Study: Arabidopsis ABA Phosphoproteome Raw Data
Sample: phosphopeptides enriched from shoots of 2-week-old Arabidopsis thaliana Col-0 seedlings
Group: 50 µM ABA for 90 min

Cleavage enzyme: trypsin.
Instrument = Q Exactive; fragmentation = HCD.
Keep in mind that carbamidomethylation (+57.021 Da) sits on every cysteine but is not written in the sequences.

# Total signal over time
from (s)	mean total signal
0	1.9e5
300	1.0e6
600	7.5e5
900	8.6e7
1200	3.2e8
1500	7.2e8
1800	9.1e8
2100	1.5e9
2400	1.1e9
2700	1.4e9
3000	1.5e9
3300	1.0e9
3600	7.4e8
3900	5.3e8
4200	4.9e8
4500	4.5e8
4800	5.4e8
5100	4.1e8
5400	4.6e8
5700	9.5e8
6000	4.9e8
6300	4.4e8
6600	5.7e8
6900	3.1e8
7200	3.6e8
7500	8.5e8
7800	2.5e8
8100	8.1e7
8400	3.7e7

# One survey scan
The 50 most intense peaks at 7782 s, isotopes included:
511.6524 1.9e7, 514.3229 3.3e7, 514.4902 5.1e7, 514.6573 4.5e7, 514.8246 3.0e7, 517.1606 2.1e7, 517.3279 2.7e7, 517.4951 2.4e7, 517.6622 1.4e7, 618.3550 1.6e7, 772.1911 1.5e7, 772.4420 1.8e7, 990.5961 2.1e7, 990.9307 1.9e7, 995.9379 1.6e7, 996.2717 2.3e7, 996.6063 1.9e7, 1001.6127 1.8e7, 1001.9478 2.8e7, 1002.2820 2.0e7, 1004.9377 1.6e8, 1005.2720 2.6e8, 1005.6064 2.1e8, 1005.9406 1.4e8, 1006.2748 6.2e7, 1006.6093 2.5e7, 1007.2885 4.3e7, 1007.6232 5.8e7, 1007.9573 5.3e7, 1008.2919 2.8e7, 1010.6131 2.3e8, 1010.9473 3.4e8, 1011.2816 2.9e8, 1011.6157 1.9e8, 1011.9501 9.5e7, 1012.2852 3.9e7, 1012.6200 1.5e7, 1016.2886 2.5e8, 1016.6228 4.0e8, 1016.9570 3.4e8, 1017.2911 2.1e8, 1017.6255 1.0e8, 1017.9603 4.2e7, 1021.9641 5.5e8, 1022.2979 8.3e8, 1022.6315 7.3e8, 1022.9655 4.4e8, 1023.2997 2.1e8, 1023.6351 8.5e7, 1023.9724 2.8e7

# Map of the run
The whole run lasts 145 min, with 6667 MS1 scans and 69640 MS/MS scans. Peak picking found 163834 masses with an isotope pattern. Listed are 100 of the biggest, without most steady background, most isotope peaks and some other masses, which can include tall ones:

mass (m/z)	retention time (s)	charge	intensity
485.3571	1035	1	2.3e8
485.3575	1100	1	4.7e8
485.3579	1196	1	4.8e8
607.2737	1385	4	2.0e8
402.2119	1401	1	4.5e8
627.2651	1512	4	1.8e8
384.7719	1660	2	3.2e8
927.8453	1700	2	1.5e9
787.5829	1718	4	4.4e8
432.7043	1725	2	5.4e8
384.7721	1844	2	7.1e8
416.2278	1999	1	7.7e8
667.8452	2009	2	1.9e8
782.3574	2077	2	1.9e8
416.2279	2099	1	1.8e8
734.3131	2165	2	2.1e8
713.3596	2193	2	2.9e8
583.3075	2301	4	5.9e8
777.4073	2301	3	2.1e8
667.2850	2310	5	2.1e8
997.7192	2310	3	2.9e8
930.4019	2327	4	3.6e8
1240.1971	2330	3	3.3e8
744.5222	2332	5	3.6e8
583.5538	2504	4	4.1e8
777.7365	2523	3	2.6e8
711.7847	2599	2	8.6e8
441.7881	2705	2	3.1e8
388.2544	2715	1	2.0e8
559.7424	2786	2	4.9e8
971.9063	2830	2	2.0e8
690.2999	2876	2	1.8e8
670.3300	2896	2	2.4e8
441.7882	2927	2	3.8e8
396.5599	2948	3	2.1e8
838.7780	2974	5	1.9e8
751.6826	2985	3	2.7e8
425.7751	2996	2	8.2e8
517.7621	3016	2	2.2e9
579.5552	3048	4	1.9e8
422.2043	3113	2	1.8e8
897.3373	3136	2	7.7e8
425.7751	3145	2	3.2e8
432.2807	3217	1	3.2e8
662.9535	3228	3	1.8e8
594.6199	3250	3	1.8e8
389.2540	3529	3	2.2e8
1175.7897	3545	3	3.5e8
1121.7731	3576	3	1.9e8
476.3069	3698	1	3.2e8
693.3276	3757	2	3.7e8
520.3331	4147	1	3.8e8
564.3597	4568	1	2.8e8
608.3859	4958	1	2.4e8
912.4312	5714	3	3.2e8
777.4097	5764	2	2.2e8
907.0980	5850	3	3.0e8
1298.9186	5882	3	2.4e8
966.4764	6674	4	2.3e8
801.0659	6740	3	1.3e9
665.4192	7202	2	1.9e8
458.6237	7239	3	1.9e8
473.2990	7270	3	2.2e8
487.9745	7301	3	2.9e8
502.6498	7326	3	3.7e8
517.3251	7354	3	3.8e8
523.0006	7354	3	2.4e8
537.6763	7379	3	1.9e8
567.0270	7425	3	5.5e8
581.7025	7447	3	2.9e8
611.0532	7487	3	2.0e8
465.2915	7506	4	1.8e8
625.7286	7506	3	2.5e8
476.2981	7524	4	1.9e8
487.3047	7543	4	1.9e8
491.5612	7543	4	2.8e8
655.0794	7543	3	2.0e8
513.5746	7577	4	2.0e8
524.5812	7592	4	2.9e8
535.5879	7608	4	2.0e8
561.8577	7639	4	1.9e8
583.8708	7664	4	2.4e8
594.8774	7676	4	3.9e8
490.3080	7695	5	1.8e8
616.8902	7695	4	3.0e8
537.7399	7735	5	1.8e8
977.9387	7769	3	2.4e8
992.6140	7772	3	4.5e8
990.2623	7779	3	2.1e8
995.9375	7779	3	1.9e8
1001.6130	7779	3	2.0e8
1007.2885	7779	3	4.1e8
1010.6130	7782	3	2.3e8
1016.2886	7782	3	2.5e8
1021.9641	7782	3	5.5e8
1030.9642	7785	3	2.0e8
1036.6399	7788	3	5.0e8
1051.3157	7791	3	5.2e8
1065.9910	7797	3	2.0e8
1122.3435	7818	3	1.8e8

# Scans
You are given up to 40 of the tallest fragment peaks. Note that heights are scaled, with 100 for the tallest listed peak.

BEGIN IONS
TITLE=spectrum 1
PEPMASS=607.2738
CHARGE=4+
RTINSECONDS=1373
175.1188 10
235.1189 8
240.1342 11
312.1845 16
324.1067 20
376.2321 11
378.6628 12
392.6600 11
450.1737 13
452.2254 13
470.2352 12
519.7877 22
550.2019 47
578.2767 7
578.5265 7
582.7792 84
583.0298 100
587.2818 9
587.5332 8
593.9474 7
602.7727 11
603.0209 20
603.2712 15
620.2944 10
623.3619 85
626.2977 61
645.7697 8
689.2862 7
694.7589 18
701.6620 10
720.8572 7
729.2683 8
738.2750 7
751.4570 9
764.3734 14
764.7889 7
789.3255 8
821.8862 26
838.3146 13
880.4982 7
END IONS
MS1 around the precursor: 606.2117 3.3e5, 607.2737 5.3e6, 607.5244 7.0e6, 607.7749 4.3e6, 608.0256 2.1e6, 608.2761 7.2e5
Top hit: RS(ph)PEPHDSSEADSAEKPTHIR
Posterior probability: 99%
Peak labels:
y1 175.1188
PH internal 235.1189
y5^2+ 312.1845
b2 324.1067
y6^2+ 376.2321
b6^2+ 392.6600
b7^2+ 450.1737
b4-H3PO4 452.2254
y9^2+ 519.7877
b4 550.2019
precursor-H3PO4^4+ 582.7792
precursor-H3PO4^4+ iso1 583.0298
y16^3+ 593.9474
precursor-H2O^4+ 602.7727
precursor-NH3^4+ 603.0209
precursor-NH3^4+ iso1 603.2712
y5 623.3619
y17^3+ 626.2977
b12-H3PO4^2+ 645.7697
b13-H3PO4^2+ 689.2862
b12^2+ 694.7589
y19^3+ 701.6620
y13^2+ 720.8572
b13-H2O^2+ 729.2683
b13^2+ 738.2750
y6 751.4570
y14^2+ 764.3734
b14-H2O^2+ 764.7889
b15-H3PO4^2+ 789.3255
y15^2+ 821.8862
b15^2+ 838.3146
y7 880.4982

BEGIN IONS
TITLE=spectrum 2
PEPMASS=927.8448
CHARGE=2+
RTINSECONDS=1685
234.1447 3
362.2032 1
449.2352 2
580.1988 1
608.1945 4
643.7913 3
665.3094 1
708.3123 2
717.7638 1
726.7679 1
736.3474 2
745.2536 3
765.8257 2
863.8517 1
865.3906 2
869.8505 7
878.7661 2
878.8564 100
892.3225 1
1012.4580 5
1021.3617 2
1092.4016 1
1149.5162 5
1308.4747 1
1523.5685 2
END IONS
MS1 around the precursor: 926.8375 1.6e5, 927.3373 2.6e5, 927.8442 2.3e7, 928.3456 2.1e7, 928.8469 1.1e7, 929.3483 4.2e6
Top hit: (ac)-S(ph)DDEHHFEASESGASK
Posterior probability: 99%
Peak labels:
y2 234.1447
y4 362.2032
y5 449.2352
b5-H3PO4 608.1945
y12^2+ 643.7913
y7 665.3094
y13^2+ 708.3123
b13-H3PO4^2+ 726.7679
y8 736.3474
b6-H3PO4 745.2536
y14^2+ 765.8257
y9 865.3906
precursor-H3PO4^2+ 878.8564
b7-H3PO4 892.3225
y10 1012.4580
b8-H3PO4 1021.3617
b9-H3PO4 1092.4016
y11 1149.5162
b11-H3PO4 1308.4747
b14-H3PO4 1523.5685

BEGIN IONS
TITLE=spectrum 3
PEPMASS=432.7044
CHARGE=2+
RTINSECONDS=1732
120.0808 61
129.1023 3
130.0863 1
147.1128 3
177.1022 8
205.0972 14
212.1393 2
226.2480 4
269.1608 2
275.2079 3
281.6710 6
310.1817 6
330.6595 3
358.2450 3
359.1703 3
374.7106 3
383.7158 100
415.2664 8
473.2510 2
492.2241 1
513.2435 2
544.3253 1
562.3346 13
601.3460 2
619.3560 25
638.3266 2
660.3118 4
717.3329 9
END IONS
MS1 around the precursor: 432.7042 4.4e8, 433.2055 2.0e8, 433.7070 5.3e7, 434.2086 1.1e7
Top hit: FGFGT(ph)KK
Posterior probability: 99%
Peak labels:
Imm-F 120.0808
y1-H2O 129.1023
y1-NH3 130.0863
y1 147.1128
a2 177.1022
b2 205.0972
y2 275.2079
y5-H3PO4^2+ 281.6710
y6-H3PO4^2+ 310.1817
y5^2+ 330.6595
y3-H3PO4 358.2450
y6^2+ 359.1703
precursor-H3PO4^2+ 383.7158
y4-H3PO4 415.2664
b5-H3PO4 492.2241
y4 513.2435
y5-H3PO4 562.3346
y6-H3PO4 619.3560
y5 660.3118
y6 717.3329

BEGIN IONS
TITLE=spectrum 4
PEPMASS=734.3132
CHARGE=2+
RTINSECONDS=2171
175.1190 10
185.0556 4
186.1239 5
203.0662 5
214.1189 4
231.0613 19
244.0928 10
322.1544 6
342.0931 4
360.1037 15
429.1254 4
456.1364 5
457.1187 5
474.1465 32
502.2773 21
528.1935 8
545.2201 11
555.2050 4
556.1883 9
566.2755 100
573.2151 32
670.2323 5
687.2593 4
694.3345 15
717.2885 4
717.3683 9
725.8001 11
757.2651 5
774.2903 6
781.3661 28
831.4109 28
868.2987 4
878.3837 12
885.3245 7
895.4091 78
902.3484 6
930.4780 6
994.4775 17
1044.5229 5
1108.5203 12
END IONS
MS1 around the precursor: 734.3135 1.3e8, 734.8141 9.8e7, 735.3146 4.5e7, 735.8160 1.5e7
Top hit: DDENVNSQPFM(ox)R
Posterior probability: 99%
Peak labels:
y1 175.1190
NV-CO internal 186.1239
a2 203.0662
NV internal 214.1189
b2 231.0613
EN internal 244.0928
y2 322.1544
b3-H2O 342.0931
b3 360.1037
b4-H2O 456.1364
b4-NH3 457.1187
b4 474.1465
y4-CH4SO 502.2773
a5 545.2201
b5-H2O 555.2050
b5-NH3 556.1883
y4 566.2755
b5 573.2151
b6-NH3 670.2323
b6 687.2593
y5 694.3345
y6-CH4SO 717.3683
precursor-NH3^2+ 725.8001
b7-NH3 757.2651
b7 774.2903
y6 781.3661
y7-CH4SO 831.4109
y7-NH3 878.3837
b8-NH3 885.3245
y7 895.4091
b8 902.3484
y8-CH4SO 930.4780
y8 994.4775
y9-CH4SO 1044.5229
y9 1108.5203

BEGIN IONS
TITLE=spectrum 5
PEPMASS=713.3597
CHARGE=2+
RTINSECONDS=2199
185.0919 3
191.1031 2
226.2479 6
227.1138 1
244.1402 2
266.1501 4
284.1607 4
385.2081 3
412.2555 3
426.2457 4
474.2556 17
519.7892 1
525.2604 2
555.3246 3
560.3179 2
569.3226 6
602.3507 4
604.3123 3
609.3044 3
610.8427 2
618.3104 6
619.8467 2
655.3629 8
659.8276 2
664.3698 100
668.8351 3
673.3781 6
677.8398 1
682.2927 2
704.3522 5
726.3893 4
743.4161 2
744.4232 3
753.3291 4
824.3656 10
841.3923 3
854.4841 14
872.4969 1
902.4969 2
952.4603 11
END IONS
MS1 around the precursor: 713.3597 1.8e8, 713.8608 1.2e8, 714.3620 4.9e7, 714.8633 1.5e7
Top hit: SRLS(ph)SAAAKPSVTA
Posterior probability: 95%
Peak labels:
PS internal 185.0919
y2 191.1031
b2-NH3 227.1138
b2 244.1402
PSV-H2O internal 266.1501
PSV internal 284.1607
PSVT internal 385.2081
KPSV internal 412.2555
b4-H3PO4 426.2457
y5 474.2556
b11-H3PO4^2+ 519.7892
b10^2+ 525.2604
b12-H3PO4^2+ 569.3226
y6 602.3507
b12-H2O^2+ 609.3044
b12^2+ 618.3104
b13-H3PO4^2+ 619.8467
b13-H2O^2+ 659.8276
precursor-H3PO4^2+ 664.3698
b13^2+ 668.8351
b6 682.2927
precursor-H2O^2+ 704.3522
b8-H3PO4 726.3893
y8 744.4232
b7 753.3291
b8 824.3656
b9-H3PO4 854.4841
y10 902.4969
b9 952.4603

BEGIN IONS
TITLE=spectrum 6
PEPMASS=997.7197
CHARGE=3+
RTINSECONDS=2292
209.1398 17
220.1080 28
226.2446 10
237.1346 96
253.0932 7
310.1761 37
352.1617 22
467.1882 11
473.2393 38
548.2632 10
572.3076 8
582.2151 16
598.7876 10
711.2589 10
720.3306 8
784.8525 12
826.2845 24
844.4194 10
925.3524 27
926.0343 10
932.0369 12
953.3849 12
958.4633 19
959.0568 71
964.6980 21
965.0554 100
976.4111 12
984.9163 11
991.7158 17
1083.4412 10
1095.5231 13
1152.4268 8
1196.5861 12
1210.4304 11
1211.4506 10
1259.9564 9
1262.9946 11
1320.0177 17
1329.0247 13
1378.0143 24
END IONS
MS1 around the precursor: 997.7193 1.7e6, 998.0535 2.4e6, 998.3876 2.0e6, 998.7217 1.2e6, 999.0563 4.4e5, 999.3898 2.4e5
Top hit: VHDDDEDVS(ph)SEDENETHNSNAVYYK
Posterior probability: 50%
Alternative assignments: VHDDDEDVSS(ph)EDENETHNSNAVYYK 50%
Peak labels for the leading candidate:
a2 209.1398
b2 237.1346
HD internal 253.0932
y2 310.1761
b3 352.1617
b4 467.1882
y3 473.2393
y9^2+ 548.2632
y4 572.3076
b5 582.2151
y10^2+ 598.7876
b6 711.2589
y12^2+ 720.3306
y13^2+ 784.8525
b7 826.2845
y7 844.4194
b8 925.3524
y8 958.4633
y24^3+ 964.6980
precursor-H3PO4^3+ 965.0554
y17-H3PO4^2+ 984.9163
precursor-H2O^3+ 991.7158
y18^2+ 1083.4412
y9 1095.5231
b21^2+ 1210.4304
b22^2+ 1259.9564
y21^2+ 1262.9946
y23-H3PO4^2+ 1329.0247
y23^2+ 1378.0143

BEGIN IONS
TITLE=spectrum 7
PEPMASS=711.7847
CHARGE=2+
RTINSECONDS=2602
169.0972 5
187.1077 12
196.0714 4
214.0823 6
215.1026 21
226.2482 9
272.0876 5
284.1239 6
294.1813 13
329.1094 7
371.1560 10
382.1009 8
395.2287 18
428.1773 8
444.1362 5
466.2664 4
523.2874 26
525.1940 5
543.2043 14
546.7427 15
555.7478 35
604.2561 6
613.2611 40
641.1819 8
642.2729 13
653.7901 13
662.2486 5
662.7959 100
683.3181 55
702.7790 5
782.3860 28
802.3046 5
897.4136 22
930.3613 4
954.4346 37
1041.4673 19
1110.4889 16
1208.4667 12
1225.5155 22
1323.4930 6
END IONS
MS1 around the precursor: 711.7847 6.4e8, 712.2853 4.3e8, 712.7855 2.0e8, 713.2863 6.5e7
Top hit: VDS(ph)SGDVCGATFK
Posterior probability: 99%
Peak labels:
a2 187.1077
b2 215.1026
b3-H3PO4 284.1239
y2 294.1813
b4-H3PO4 371.1560
b3 382.1009
y3 395.2287
b5-H3PO4 428.1773
y4 466.2664
y5 523.2874
b6-H3PO4 543.2043
y11-H3PO4^2+ 555.7478
y12-H3PO4^2+ 613.2611
b6 641.1819
b7-H3PO4 642.2729
y12^2+ 662.2486
precursor-H3PO4^2+ 662.7959
y6 683.3181
precursor-H2O^2+ 702.7790
y7 782.3860
b8-H3PO4 802.3046
y8 897.4136
b10-H3PO4 930.3613
y9 954.4346
y10 1041.4673
y11-H3PO4 1110.4889
y11 1208.4667
y12-H3PO4 1225.5155
y12 1323.4930

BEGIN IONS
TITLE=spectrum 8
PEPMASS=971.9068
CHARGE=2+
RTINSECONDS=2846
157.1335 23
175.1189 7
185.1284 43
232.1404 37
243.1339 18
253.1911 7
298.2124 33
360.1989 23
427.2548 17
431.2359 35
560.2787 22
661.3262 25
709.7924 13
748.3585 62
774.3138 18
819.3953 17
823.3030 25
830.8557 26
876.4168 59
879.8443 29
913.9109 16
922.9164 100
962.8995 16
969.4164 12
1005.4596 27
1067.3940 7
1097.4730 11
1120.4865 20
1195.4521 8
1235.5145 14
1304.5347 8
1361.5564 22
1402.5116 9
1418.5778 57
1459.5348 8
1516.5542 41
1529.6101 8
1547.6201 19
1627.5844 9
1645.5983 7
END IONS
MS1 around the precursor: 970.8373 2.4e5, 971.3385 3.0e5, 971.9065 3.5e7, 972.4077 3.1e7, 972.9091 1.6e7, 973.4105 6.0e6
Top hit: ALLEGGS(ph)DDEGASTEAQGR
Posterior probability: 99%
Peak labels:
a2 157.1335
y1 175.1189
b2 185.1284
y2 232.1404
LE internal 243.1339
b3 298.2124
y3 360.1989
b4 427.2548
y4 431.2359
y5 560.2787
y6 661.3262
y15-H3PO4^2+ 709.7924
y7 748.3585
y16-H3PO4^2+ 774.3138
y8 819.3953
y16^2+ 823.3030
y17-H3PO4^2+ 830.8557
y9 876.4168
y17^2+ 879.8443
precursor-H3PO4^2+ 922.9164
precursor-H2O^2+ 962.8995
b10-H3PO4 969.4164
y10 1005.4596
b10 1067.3940
b12-H3PO4 1097.4730
y11 1120.4865
b12 1195.4521
y12 1235.5145
y13-H3PO4 1304.5347
y14-H3PO4 1361.5564
y13 1402.5116
y15-H3PO4 1418.5778
y14 1459.5348
y15 1516.5542
y16-H3PO4 1547.6201
y16-H2O 1627.5844
y16 1645.5983

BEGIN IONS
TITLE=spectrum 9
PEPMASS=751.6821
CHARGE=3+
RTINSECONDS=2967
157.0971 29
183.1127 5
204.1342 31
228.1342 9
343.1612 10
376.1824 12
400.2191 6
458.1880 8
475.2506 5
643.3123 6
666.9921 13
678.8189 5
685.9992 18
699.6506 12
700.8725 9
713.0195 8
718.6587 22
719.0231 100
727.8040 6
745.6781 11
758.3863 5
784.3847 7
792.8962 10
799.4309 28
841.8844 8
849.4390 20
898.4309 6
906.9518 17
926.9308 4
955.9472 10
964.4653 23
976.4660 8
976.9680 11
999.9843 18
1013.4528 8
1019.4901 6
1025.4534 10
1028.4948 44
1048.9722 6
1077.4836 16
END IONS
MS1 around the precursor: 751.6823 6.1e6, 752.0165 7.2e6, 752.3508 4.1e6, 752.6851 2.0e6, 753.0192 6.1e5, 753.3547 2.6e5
Top hit: VGADDLS(ph)DSEKEKPNLVGDGK
Posterior probability: 98%
Peak labels:
b2 157.0971
y2 204.1342
b3 228.1342
b4 343.1612
y4 376.1824
y8^2+ 400.2191
b5 458.1880
y5 475.2506
b13-H3PO4^2+ 678.8189
y19^3+ 699.6506
y13^2+ 700.8725
y20^3+ 718.6587
precursor-H3PO4^3+ 719.0231
b13^2+ 727.8040
precursor-H2O^3+ 745.6781
y14^2+ 758.3863
y15-H3PO4^2+ 792.8962
y8 799.4309
y15^2+ 841.8844
y16-H3PO4^2+ 849.4390
y16^2+ 898.4309
y17-H3PO4^2+ 906.9518
y17^2+ 955.9472
y18-H3PO4^2+ 964.4653
b19-H3PO4^2+ 976.4660
b19-H3PO4^2+ iso1 976.9680
y19-H3PO4^2+ 999.9843
y18^2+ 1013.4528
b19^2+ 1025.4534
y20-H3PO4^2+ 1028.4948
y19^2+ 1048.9722
y20^2+ 1077.4836

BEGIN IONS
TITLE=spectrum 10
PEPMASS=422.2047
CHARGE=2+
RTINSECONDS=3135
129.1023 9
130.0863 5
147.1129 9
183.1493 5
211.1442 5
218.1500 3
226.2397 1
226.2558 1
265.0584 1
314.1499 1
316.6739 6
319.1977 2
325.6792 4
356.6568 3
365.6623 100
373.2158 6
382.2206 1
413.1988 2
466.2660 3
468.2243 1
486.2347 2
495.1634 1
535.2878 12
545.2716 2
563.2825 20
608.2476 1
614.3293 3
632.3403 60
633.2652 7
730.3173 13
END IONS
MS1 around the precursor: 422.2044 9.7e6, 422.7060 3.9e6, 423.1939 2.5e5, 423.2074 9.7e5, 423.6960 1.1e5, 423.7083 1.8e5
Top hit: LPS(ph)FTAK
Posterior probability: 99%
Peak labels:
y1-H2O 129.1023
y1-NH3 130.0863
y1 147.1129
a2 183.1493
b2 211.1442
y2 218.1500
PS(ph) internal 265.0584
y6-H3PO4^2+ 316.6739
y3 319.1977
y6-H2O^2+ 356.6568
y6^2+ 365.6623
precursor-H3PO4^2+ 373.2158
precursor-H2O^2+ 413.1988
y4 466.2660
y5-H3PO4 535.2878
b5-H2O 608.2476
y6-H3PO4 632.3403
y5 633.2652
y6 730.3173

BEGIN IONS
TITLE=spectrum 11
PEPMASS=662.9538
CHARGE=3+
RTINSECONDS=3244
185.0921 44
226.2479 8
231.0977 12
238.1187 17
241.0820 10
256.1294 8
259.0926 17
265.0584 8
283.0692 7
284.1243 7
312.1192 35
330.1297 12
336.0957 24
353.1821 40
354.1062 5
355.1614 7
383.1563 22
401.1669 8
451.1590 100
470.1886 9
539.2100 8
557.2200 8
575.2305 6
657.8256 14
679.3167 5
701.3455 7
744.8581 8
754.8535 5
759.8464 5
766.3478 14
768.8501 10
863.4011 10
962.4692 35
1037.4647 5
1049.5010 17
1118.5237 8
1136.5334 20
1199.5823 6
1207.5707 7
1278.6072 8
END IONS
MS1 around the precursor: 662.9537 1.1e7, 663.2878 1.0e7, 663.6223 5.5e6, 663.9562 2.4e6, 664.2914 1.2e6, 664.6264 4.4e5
Top hit: EEAASSPVSGAADHQVPAS(ph)P
Posterior probability: 90%
Peak labels:
y2-H3PO4 185.0921
a2 231.0977
b2-H2O 241.0820
y3-H3PO4 256.1294
b2 259.0926
y2-H2O 265.0584
y2 283.0692
b3-H2O 312.1192
b3 330.1297
y3-H2O 336.0957
y4-H3PO4 353.1821
y3 354.1062
b4-H2O 383.1563
b4 401.1669
y4 451.1590
b5-H2O 470.1886
b6-H2O 557.2200
b6 575.2305
y14-H3PO4^2+ 657.8256
y15-H3PO4^2+ 701.3455
y16-H3PO4^2+ 744.8581
b16-H2O^2+ 759.8464
b16^2+ 768.8501
y12-H3PO4 1118.5237

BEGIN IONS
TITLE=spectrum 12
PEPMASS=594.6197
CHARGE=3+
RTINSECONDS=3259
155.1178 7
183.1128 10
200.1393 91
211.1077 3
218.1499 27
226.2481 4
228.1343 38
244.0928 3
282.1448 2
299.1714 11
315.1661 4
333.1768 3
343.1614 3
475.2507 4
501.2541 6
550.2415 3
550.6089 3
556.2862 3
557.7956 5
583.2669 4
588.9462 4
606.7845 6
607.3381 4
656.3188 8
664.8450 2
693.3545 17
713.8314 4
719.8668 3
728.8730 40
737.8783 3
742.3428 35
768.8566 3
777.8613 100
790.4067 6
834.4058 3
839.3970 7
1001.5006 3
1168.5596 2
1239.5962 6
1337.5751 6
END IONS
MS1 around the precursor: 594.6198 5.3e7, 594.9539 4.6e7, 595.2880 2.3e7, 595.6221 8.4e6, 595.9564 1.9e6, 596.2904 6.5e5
Top hit: NLAGDVIGTRT(ph)EAADAK
Posterior probability: 55%
Alternative assignments: NLAGDVIGT(ph)RTEAADAK 45%
Peak labels for the leading candidate:
a2 200.1393
b2-NH3 211.1077
y2 218.1499
b2 228.1343
AGD internal 244.0928
b3-NH3 282.1448
b3 299.1714
y3-H2O 315.1661
y3 333.1768
AGDV internal 343.1614
y5 475.2507
y10-H3PO4^2+ 501.2541
y10^2+ 550.2415
y11-H3PO4^2+ 557.7956
precursor-NH3^3+ 588.9462
y11^2+ 606.7845
y12^2+ 656.3188
y13-H3PO4^2+ 664.8450
y14-H3PO4^2+ 693.3545
y13^2+ 713.8314
y15-H3PO4^2+ 728.8730
y14^2+ 742.3428
y15-H2O^2+ 768.8566
y15^2+ 777.8613
y16^2+ 834.4058
y10-H3PO4 1001.5006

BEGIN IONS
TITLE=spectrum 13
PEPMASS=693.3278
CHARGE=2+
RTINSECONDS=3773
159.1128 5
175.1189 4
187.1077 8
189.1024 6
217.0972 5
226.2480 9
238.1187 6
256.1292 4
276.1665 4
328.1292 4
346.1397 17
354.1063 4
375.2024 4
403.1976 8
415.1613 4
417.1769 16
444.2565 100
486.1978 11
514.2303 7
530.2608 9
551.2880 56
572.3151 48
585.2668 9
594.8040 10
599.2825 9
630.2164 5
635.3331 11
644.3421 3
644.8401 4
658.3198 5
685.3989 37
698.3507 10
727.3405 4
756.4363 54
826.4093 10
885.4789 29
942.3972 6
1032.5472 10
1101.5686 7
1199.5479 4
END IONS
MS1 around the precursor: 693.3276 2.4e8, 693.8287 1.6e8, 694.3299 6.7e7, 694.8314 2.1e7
Top hit: VSS(ph)FEALQPATR
Posterior probability: 99%
Peak labels:
a2 159.1128
y1 175.1189
b2 187.1077
b3-H3PO4 256.1292
y2 276.1665
b3 354.1063
b4-H3PO4 403.1976
y4 444.2565
y10-H3PO4^2+ 551.2880
y5 572.3151
y11-H3PO4^2+ 594.8040
b5 630.2164
precursor-H3PO4^2+ 644.3421
precursor-H3PO4^2+ iso1 644.8401
y6 685.3989
y7 756.4363
y8 885.4789
b8 942.3972
y9 1032.5472
y10-H3PO4 1101.5686
y10 1199.5479

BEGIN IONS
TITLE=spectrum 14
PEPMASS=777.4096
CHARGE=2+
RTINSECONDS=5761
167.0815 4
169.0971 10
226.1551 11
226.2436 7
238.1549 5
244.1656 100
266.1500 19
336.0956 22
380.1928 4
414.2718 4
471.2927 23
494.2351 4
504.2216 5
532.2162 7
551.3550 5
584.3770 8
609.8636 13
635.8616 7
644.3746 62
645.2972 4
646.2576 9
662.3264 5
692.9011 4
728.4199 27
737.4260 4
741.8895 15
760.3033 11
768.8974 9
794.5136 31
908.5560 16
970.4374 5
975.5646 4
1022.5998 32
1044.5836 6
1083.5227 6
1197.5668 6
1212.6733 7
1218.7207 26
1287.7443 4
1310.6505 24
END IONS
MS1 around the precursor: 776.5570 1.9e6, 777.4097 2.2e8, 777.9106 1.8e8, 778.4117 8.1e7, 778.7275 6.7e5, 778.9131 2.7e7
Top hit: APS(ph)PVNNPLLGGIPK
Posterior probability: 99%
Peak labels:
b2 169.0971
y2-H2O 226.1551
y2 244.1656
b3 336.0956
y4 414.2718
y5 471.2927
a5 504.2216
b5 532.2162
PLLGGI internal 551.3550
y6 584.3770
y12^2+ 609.8636
y13-H3PO4^2+ 644.3746
b6 646.2576
b7-H3PO4 662.3264
y14-H3PO4^2+ 692.9011
precursor-H3PO4^2+ 728.4199
y14^2+ 741.8895
b7 760.3033
precursor-NH3^2+ 768.8974
y8 794.5136
y9 908.5560
b9 970.4374
y10 1022.5998
b10 1083.5227
b12 1197.5668
b13-H3PO4 1212.6733
y12 1218.7207
y13-H3PO4 1287.7443
b13 1310.6505

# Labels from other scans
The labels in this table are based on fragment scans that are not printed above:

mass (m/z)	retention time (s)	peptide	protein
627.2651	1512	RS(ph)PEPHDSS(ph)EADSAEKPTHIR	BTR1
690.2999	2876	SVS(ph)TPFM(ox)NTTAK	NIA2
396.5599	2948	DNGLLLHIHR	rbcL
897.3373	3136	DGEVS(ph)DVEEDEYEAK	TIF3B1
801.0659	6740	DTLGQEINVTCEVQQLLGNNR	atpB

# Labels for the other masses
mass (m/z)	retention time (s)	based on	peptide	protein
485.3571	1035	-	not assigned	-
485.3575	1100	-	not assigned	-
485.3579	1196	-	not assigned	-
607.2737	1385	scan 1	RS(ph)PEPHDSSEADSAEKPTHIR	BTR1
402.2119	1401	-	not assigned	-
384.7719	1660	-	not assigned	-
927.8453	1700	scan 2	(ac)-S(ph)DDEHHFEASESGASK	ELF5A-2
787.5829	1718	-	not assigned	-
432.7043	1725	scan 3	FGFGT(ph)KK	LHCB4.2
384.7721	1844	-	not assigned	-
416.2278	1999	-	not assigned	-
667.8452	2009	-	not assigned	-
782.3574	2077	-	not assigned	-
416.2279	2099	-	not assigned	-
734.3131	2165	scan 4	DDENVNSQPFM(ox)R	rbcL (or a close relative)
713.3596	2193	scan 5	SRLS(ph)SAAAKPSVTA	RPS6A
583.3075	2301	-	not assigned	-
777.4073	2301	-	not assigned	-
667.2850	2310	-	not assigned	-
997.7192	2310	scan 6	VHDDDEDVS(ph)SEDENETHNSNAVYYK (site uncertain)	NIA2
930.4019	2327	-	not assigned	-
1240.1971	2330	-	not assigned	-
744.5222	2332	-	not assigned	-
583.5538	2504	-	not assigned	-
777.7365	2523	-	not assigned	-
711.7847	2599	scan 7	VDS(ph)SGDVCGATFK	DUF3700 domain-containing protein (A0A178U6D3)
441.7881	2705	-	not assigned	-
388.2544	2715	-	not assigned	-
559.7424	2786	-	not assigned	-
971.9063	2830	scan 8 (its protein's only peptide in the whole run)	ALLEGGS(ph)DDEGASTEAQGR	ILA (rests on one peptide)
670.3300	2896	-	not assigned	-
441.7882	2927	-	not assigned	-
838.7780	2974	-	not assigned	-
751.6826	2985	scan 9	VGADDLS(ph)DSEKEKPNLVGDGK	TOC159
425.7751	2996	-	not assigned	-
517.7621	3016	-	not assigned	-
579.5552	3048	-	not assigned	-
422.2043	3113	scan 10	LPS(ph)FTAK	PIRL9 (or a close relative)
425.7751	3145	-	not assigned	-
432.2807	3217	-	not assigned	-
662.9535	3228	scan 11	EEAASSPVSGAADHQVPAS(ph)P	MAP65-1
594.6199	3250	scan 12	NLAGDVIGTRT(ph)EAADAK (site uncertain)	LHCB4.1
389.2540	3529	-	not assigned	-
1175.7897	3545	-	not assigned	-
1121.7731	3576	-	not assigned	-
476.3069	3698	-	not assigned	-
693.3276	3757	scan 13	VSS(ph)FEALQPATR	Uncharacterized protein (A0A654EU67)
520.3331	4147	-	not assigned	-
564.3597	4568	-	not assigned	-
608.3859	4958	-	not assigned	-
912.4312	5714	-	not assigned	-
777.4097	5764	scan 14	APS(ph)PVNNPLLGGIPK	TPL
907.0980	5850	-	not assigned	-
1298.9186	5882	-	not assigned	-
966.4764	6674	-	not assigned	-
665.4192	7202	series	likely a PEG-type polymer or detergent, in a series 44.026 Da apart in neutral mass	-
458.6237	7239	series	likely a PEG-type polymer or detergent, in a series 44.026 Da apart in neutral mass	-
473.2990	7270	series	likely a PEG-type polymer or detergent, in a series 44.026 Da apart in neutral mass	-
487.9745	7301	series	likely a PEG-type polymer or detergent, in a series 44.026 Da apart in neutral mass	-
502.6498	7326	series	likely a PEG-type polymer or detergent, in a series 44.026 Da apart in neutral mass	-
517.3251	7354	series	likely a PEG-type polymer or detergent, in a series 44.026 Da apart in neutral mass	-
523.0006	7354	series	likely a PEG-type polymer or detergent, in a series 44.026 Da apart in neutral mass	-
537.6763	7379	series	likely a PEG-type polymer or detergent, in a series 44.026 Da apart in neutral mass	-
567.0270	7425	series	likely a PEG-type polymer or detergent, in a series 44.026 Da apart in neutral mass	-
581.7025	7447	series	likely a PEG-type polymer or detergent, in a series 44.026 Da apart in neutral mass	-
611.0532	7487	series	likely a PEG-type polymer or detergent, in a series 44.026 Da apart in neutral mass	-
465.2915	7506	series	likely a PEG-type polymer or detergent, in a series 44.026 Da apart in neutral mass	-
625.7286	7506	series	likely a PEG-type polymer or detergent, in a series 44.026 Da apart in neutral mass	-
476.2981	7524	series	likely a PEG-type polymer or detergent, in a series 44.026 Da apart in neutral mass	-
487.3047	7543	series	likely a PEG-type polymer or detergent, in a series 44.026 Da apart in neutral mass	-
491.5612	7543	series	likely a PEG-type polymer or detergent, in a series 44.026 Da apart in neutral mass	-
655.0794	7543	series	likely a PEG-type polymer or detergent, in a series 44.026 Da apart in neutral mass	-
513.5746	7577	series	likely a PEG-type polymer or detergent, in a series 44.026 Da apart in neutral mass	-
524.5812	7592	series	likely a PEG-type polymer or detergent, in a series 44.026 Da apart in neutral mass	-
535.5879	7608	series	likely a PEG-type polymer or detergent, in a series 44.026 Da apart in neutral mass	-
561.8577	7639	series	likely a PEG-type polymer or detergent, in a series 44.026 Da apart in neutral mass	-
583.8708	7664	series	likely a PEG-type polymer or detergent, in a series 44.026 Da apart in neutral mass	-
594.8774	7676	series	likely a PEG-type polymer or detergent, in a series 44.026 Da apart in neutral mass	-
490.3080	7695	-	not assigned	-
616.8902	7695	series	likely a PEG-type polymer or detergent, in a series 44.026 Da apart in neutral mass	-
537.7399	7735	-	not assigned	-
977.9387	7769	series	likely a PEG-type polymer or detergent, in a series 44.026 Da apart in neutral mass	-
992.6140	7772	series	likely a PEG-type polymer or detergent, in a series 44.026 Da apart in neutral mass	-
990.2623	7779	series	likely a PEG-type polymer or detergent, in a series 44.026 Da apart in neutral mass	-
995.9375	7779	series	likely a PEG-type polymer or detergent, in a series 44.026 Da apart in neutral mass	-
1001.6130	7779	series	likely a PEG-type polymer or detergent, in a series 44.026 Da apart in neutral mass	-
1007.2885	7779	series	likely a PEG-type polymer or detergent, in a series 44.026 Da apart in neutral mass	-
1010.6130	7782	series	likely a PEG-type polymer or detergent, in a series 44.026 Da apart in neutral mass	-
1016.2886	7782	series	likely a PEG-type polymer or detergent, in a series 44.026 Da apart in neutral mass	-
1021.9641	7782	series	likely a PEG-type polymer or detergent, in a series 44.026 Da apart in neutral mass	-
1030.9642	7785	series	likely a PEG-type polymer or detergent, in a series 44.026 Da apart in neutral mass	-
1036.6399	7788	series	likely a PEG-type polymer or detergent, in a series 44.026 Da apart in neutral mass	-
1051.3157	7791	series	likely a PEG-type polymer or detergent, in a series 44.026 Da apart in neutral mass	-
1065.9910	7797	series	likely a PEG-type polymer or detergent, in a series 44.026 Da apart in neutral mass	-
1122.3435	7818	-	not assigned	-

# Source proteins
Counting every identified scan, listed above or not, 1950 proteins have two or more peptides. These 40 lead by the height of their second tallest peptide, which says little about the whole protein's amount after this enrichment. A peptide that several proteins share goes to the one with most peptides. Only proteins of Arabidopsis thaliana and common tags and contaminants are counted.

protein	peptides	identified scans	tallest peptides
Ribulose bisphosphate carboxylase large chain (rbcL, O03042)	73	369	2.1e8 2.1e8 1.3e8
Nitrate reductase [NADH] 2 (NIA2, P11035)	6	47	2.9e8 1.8e8 1.5e6
Protein BTR1 (BTR1, Q9LZ82)	6	87	2.0e8 1.3e8 2.3e6
DUF3700 domain-containing protein (At5g43830, A0A178U6D3)	3	28	8.6e8 1.2e8 1.5e6
Protein TOPLESS (TPL, Q94AI7)	9	29	2.2e8 8.9e7 2.3e7
Uncharacterized protein (AN1_LOCUS6532, A0A654EU67)	2	28	3.7e8 7.9e7
ATP synthase subunit beta, chloroplastic (atpB, P19366)	36	179	1.6e9 7.5e7 1.5e7
Ribulose bisphosphate carboxylase small subunit 1A, chloroplastic (RBCS-1A, P10795)	22	92	1.1e8 7.0e7 5.1e7
Protein PLASTID MOVEMENT IMPAIRED 1 (PMI1, Q9C8E6)	13	46	1.0e8 5.1e7 3.7e7
Translocase of chloroplast 159, chloroplastic (TOC159, O81283)	14	65	2.7e8 4.7e7 1.2e7
Patellin-3 (PATL3, Q56Z59)	6	66	1.6e8 4.4e7 4.1e6
Ribulose bisphosphate carboxylase/oxygenase activase, chloroplastic (RCA, P10896)	36	137	1.4e8 4.2e7 1.4e7
Protein IQ-DOMAIN 2 (IQD2, Q93ZH7)	13	79	3.8e7 3.6e7 1.9e7
Probable aquaporin PIP2-6 (PIP2-6, Q9ZV07)	3	11	1.0e8 3.6e7 3.1e5
Serine/arginine-rich splicing factor RS2Z33 (RS2Z33, Q8VYA5)	7	22	4.2e7 3.3e7 2.5e7
Glyceraldehyde-3-phosphate dehydrogenase GAPC2, cytosolic (GAPC2, Q9FX54)	25	79	1.1e8 3.1e7 2.5e7
NIG (AXX17_At4g15140, A0A178V2M7)	14	64	7.9e7 3.1e7 8.5e6
Calcium-binding EF hand family protein (ATEH1, Q9LM78)	9	23	4.1e7 3.1e7 1.5e7
Chlorophyll a-b binding protein CP29.1, chloroplastic (LHCB4.1, Q07473)	8	21	1.8e8 2.8e7 2.6e6
Fructose-bisphosphate aldolase 2, chloroplastic (FBA2, Q944G9)	22	57	4.2e7 2.6e7 8.2e6
Aluminum induced protein with YGL and LRDR motifs (At3g22850, Q9LIL3)	2	20	2.6e7 2.6e7
Phospholipase-like protein (PEARLI 4) family protein (At4g38550, A0A1P8B5D8)	22	166	5.2e7 2.5e7 2.3e7
Phosphoenolpyruvate carboxykinase (ATP) 1 (PCK1, Q9T074)	5	50	5.3e7 2.5e7 1.1e6
Phosphoribulokinase, chloroplastic (At1g32060, P25697)	18	36	3.7e7 2.4e7 2.9e6
AT-rich interactive domain-containing protein 3 (ARID3, Q940Y3)	4	18	2.5e7 2.4e7 2.2e6
Plant UBX domain-containing protein 4 (PUX4, Q8RWU7)	6	9	3.0e7 2.4e7 5.9e6
Protein IQ-DOMAIN 14 (IQD14, Q8LPG9)	23	81	4.0e7 2.2e7 1.8e7
SNF1-related protein kinase catalytic subunit alpha KIN10 (KIN10, Q38997)	3	29	1.2e8 2.2e7 8.3e6
Inositol hexakisphosphate and diphosphoinositol-pentakisphosphate kinase VIP1 (VIP1, F4J8C6)	5	54	2.7e7 2.1e7 6.8e6
6-phosphofructo-2-kinase/fructose-2,6-bisphosphatase (FKFBP, Q9MB58)	7	41	3.7e7 2.1e7 2.0e7
Ribulose bisphosphate carboxylase small subunit 2B, chloroplastic (RBCS-2B, P10797) (or a close relative)	13	32	2.4e7 2.1e7 1.9e7
Pumilio homolog 2 (APUM2, Q9ZW06)	9	30	3.0e7 2.1e7 5.1e6
MAPK kinase substrate protein At1g80180 (At1g80180, Q9SSC1)	6	18	2.4e7 2.1e7 7.2e6
At5g04420 (T32M21_20, Q9LZ83)	3	6	4.9e7 2.1e7 5.2e5
AT3g15450/MJK13_11 (MJK13.11, Q9LE80)	5	54	6.2e7 2.0e7 7.5e6
SNAP25 homologous protein SNAP33 (SNAP33, Q9S7P9)	4	50	4.4e7 2.0e7 8.5e6
AT4g05150/C17L7_70 (At4g05150, Q940N7)	7	43	4.3e7 2.0e7 1.9e7
65-kDa microtubule-associated protein 1 (MAP65-1, Q9FLP0)	7	41	1.8e8 2.0e7 2.0e7
Phosphoglucomutase, chloroplastic (PGMP, Q9SCY0)	8	73	2.7e7 1.9e7 4.7e6
PEARLI 4 protein (pEARLI 4, Q39177)	30	71	2.1e7 1.9e7 1.6e7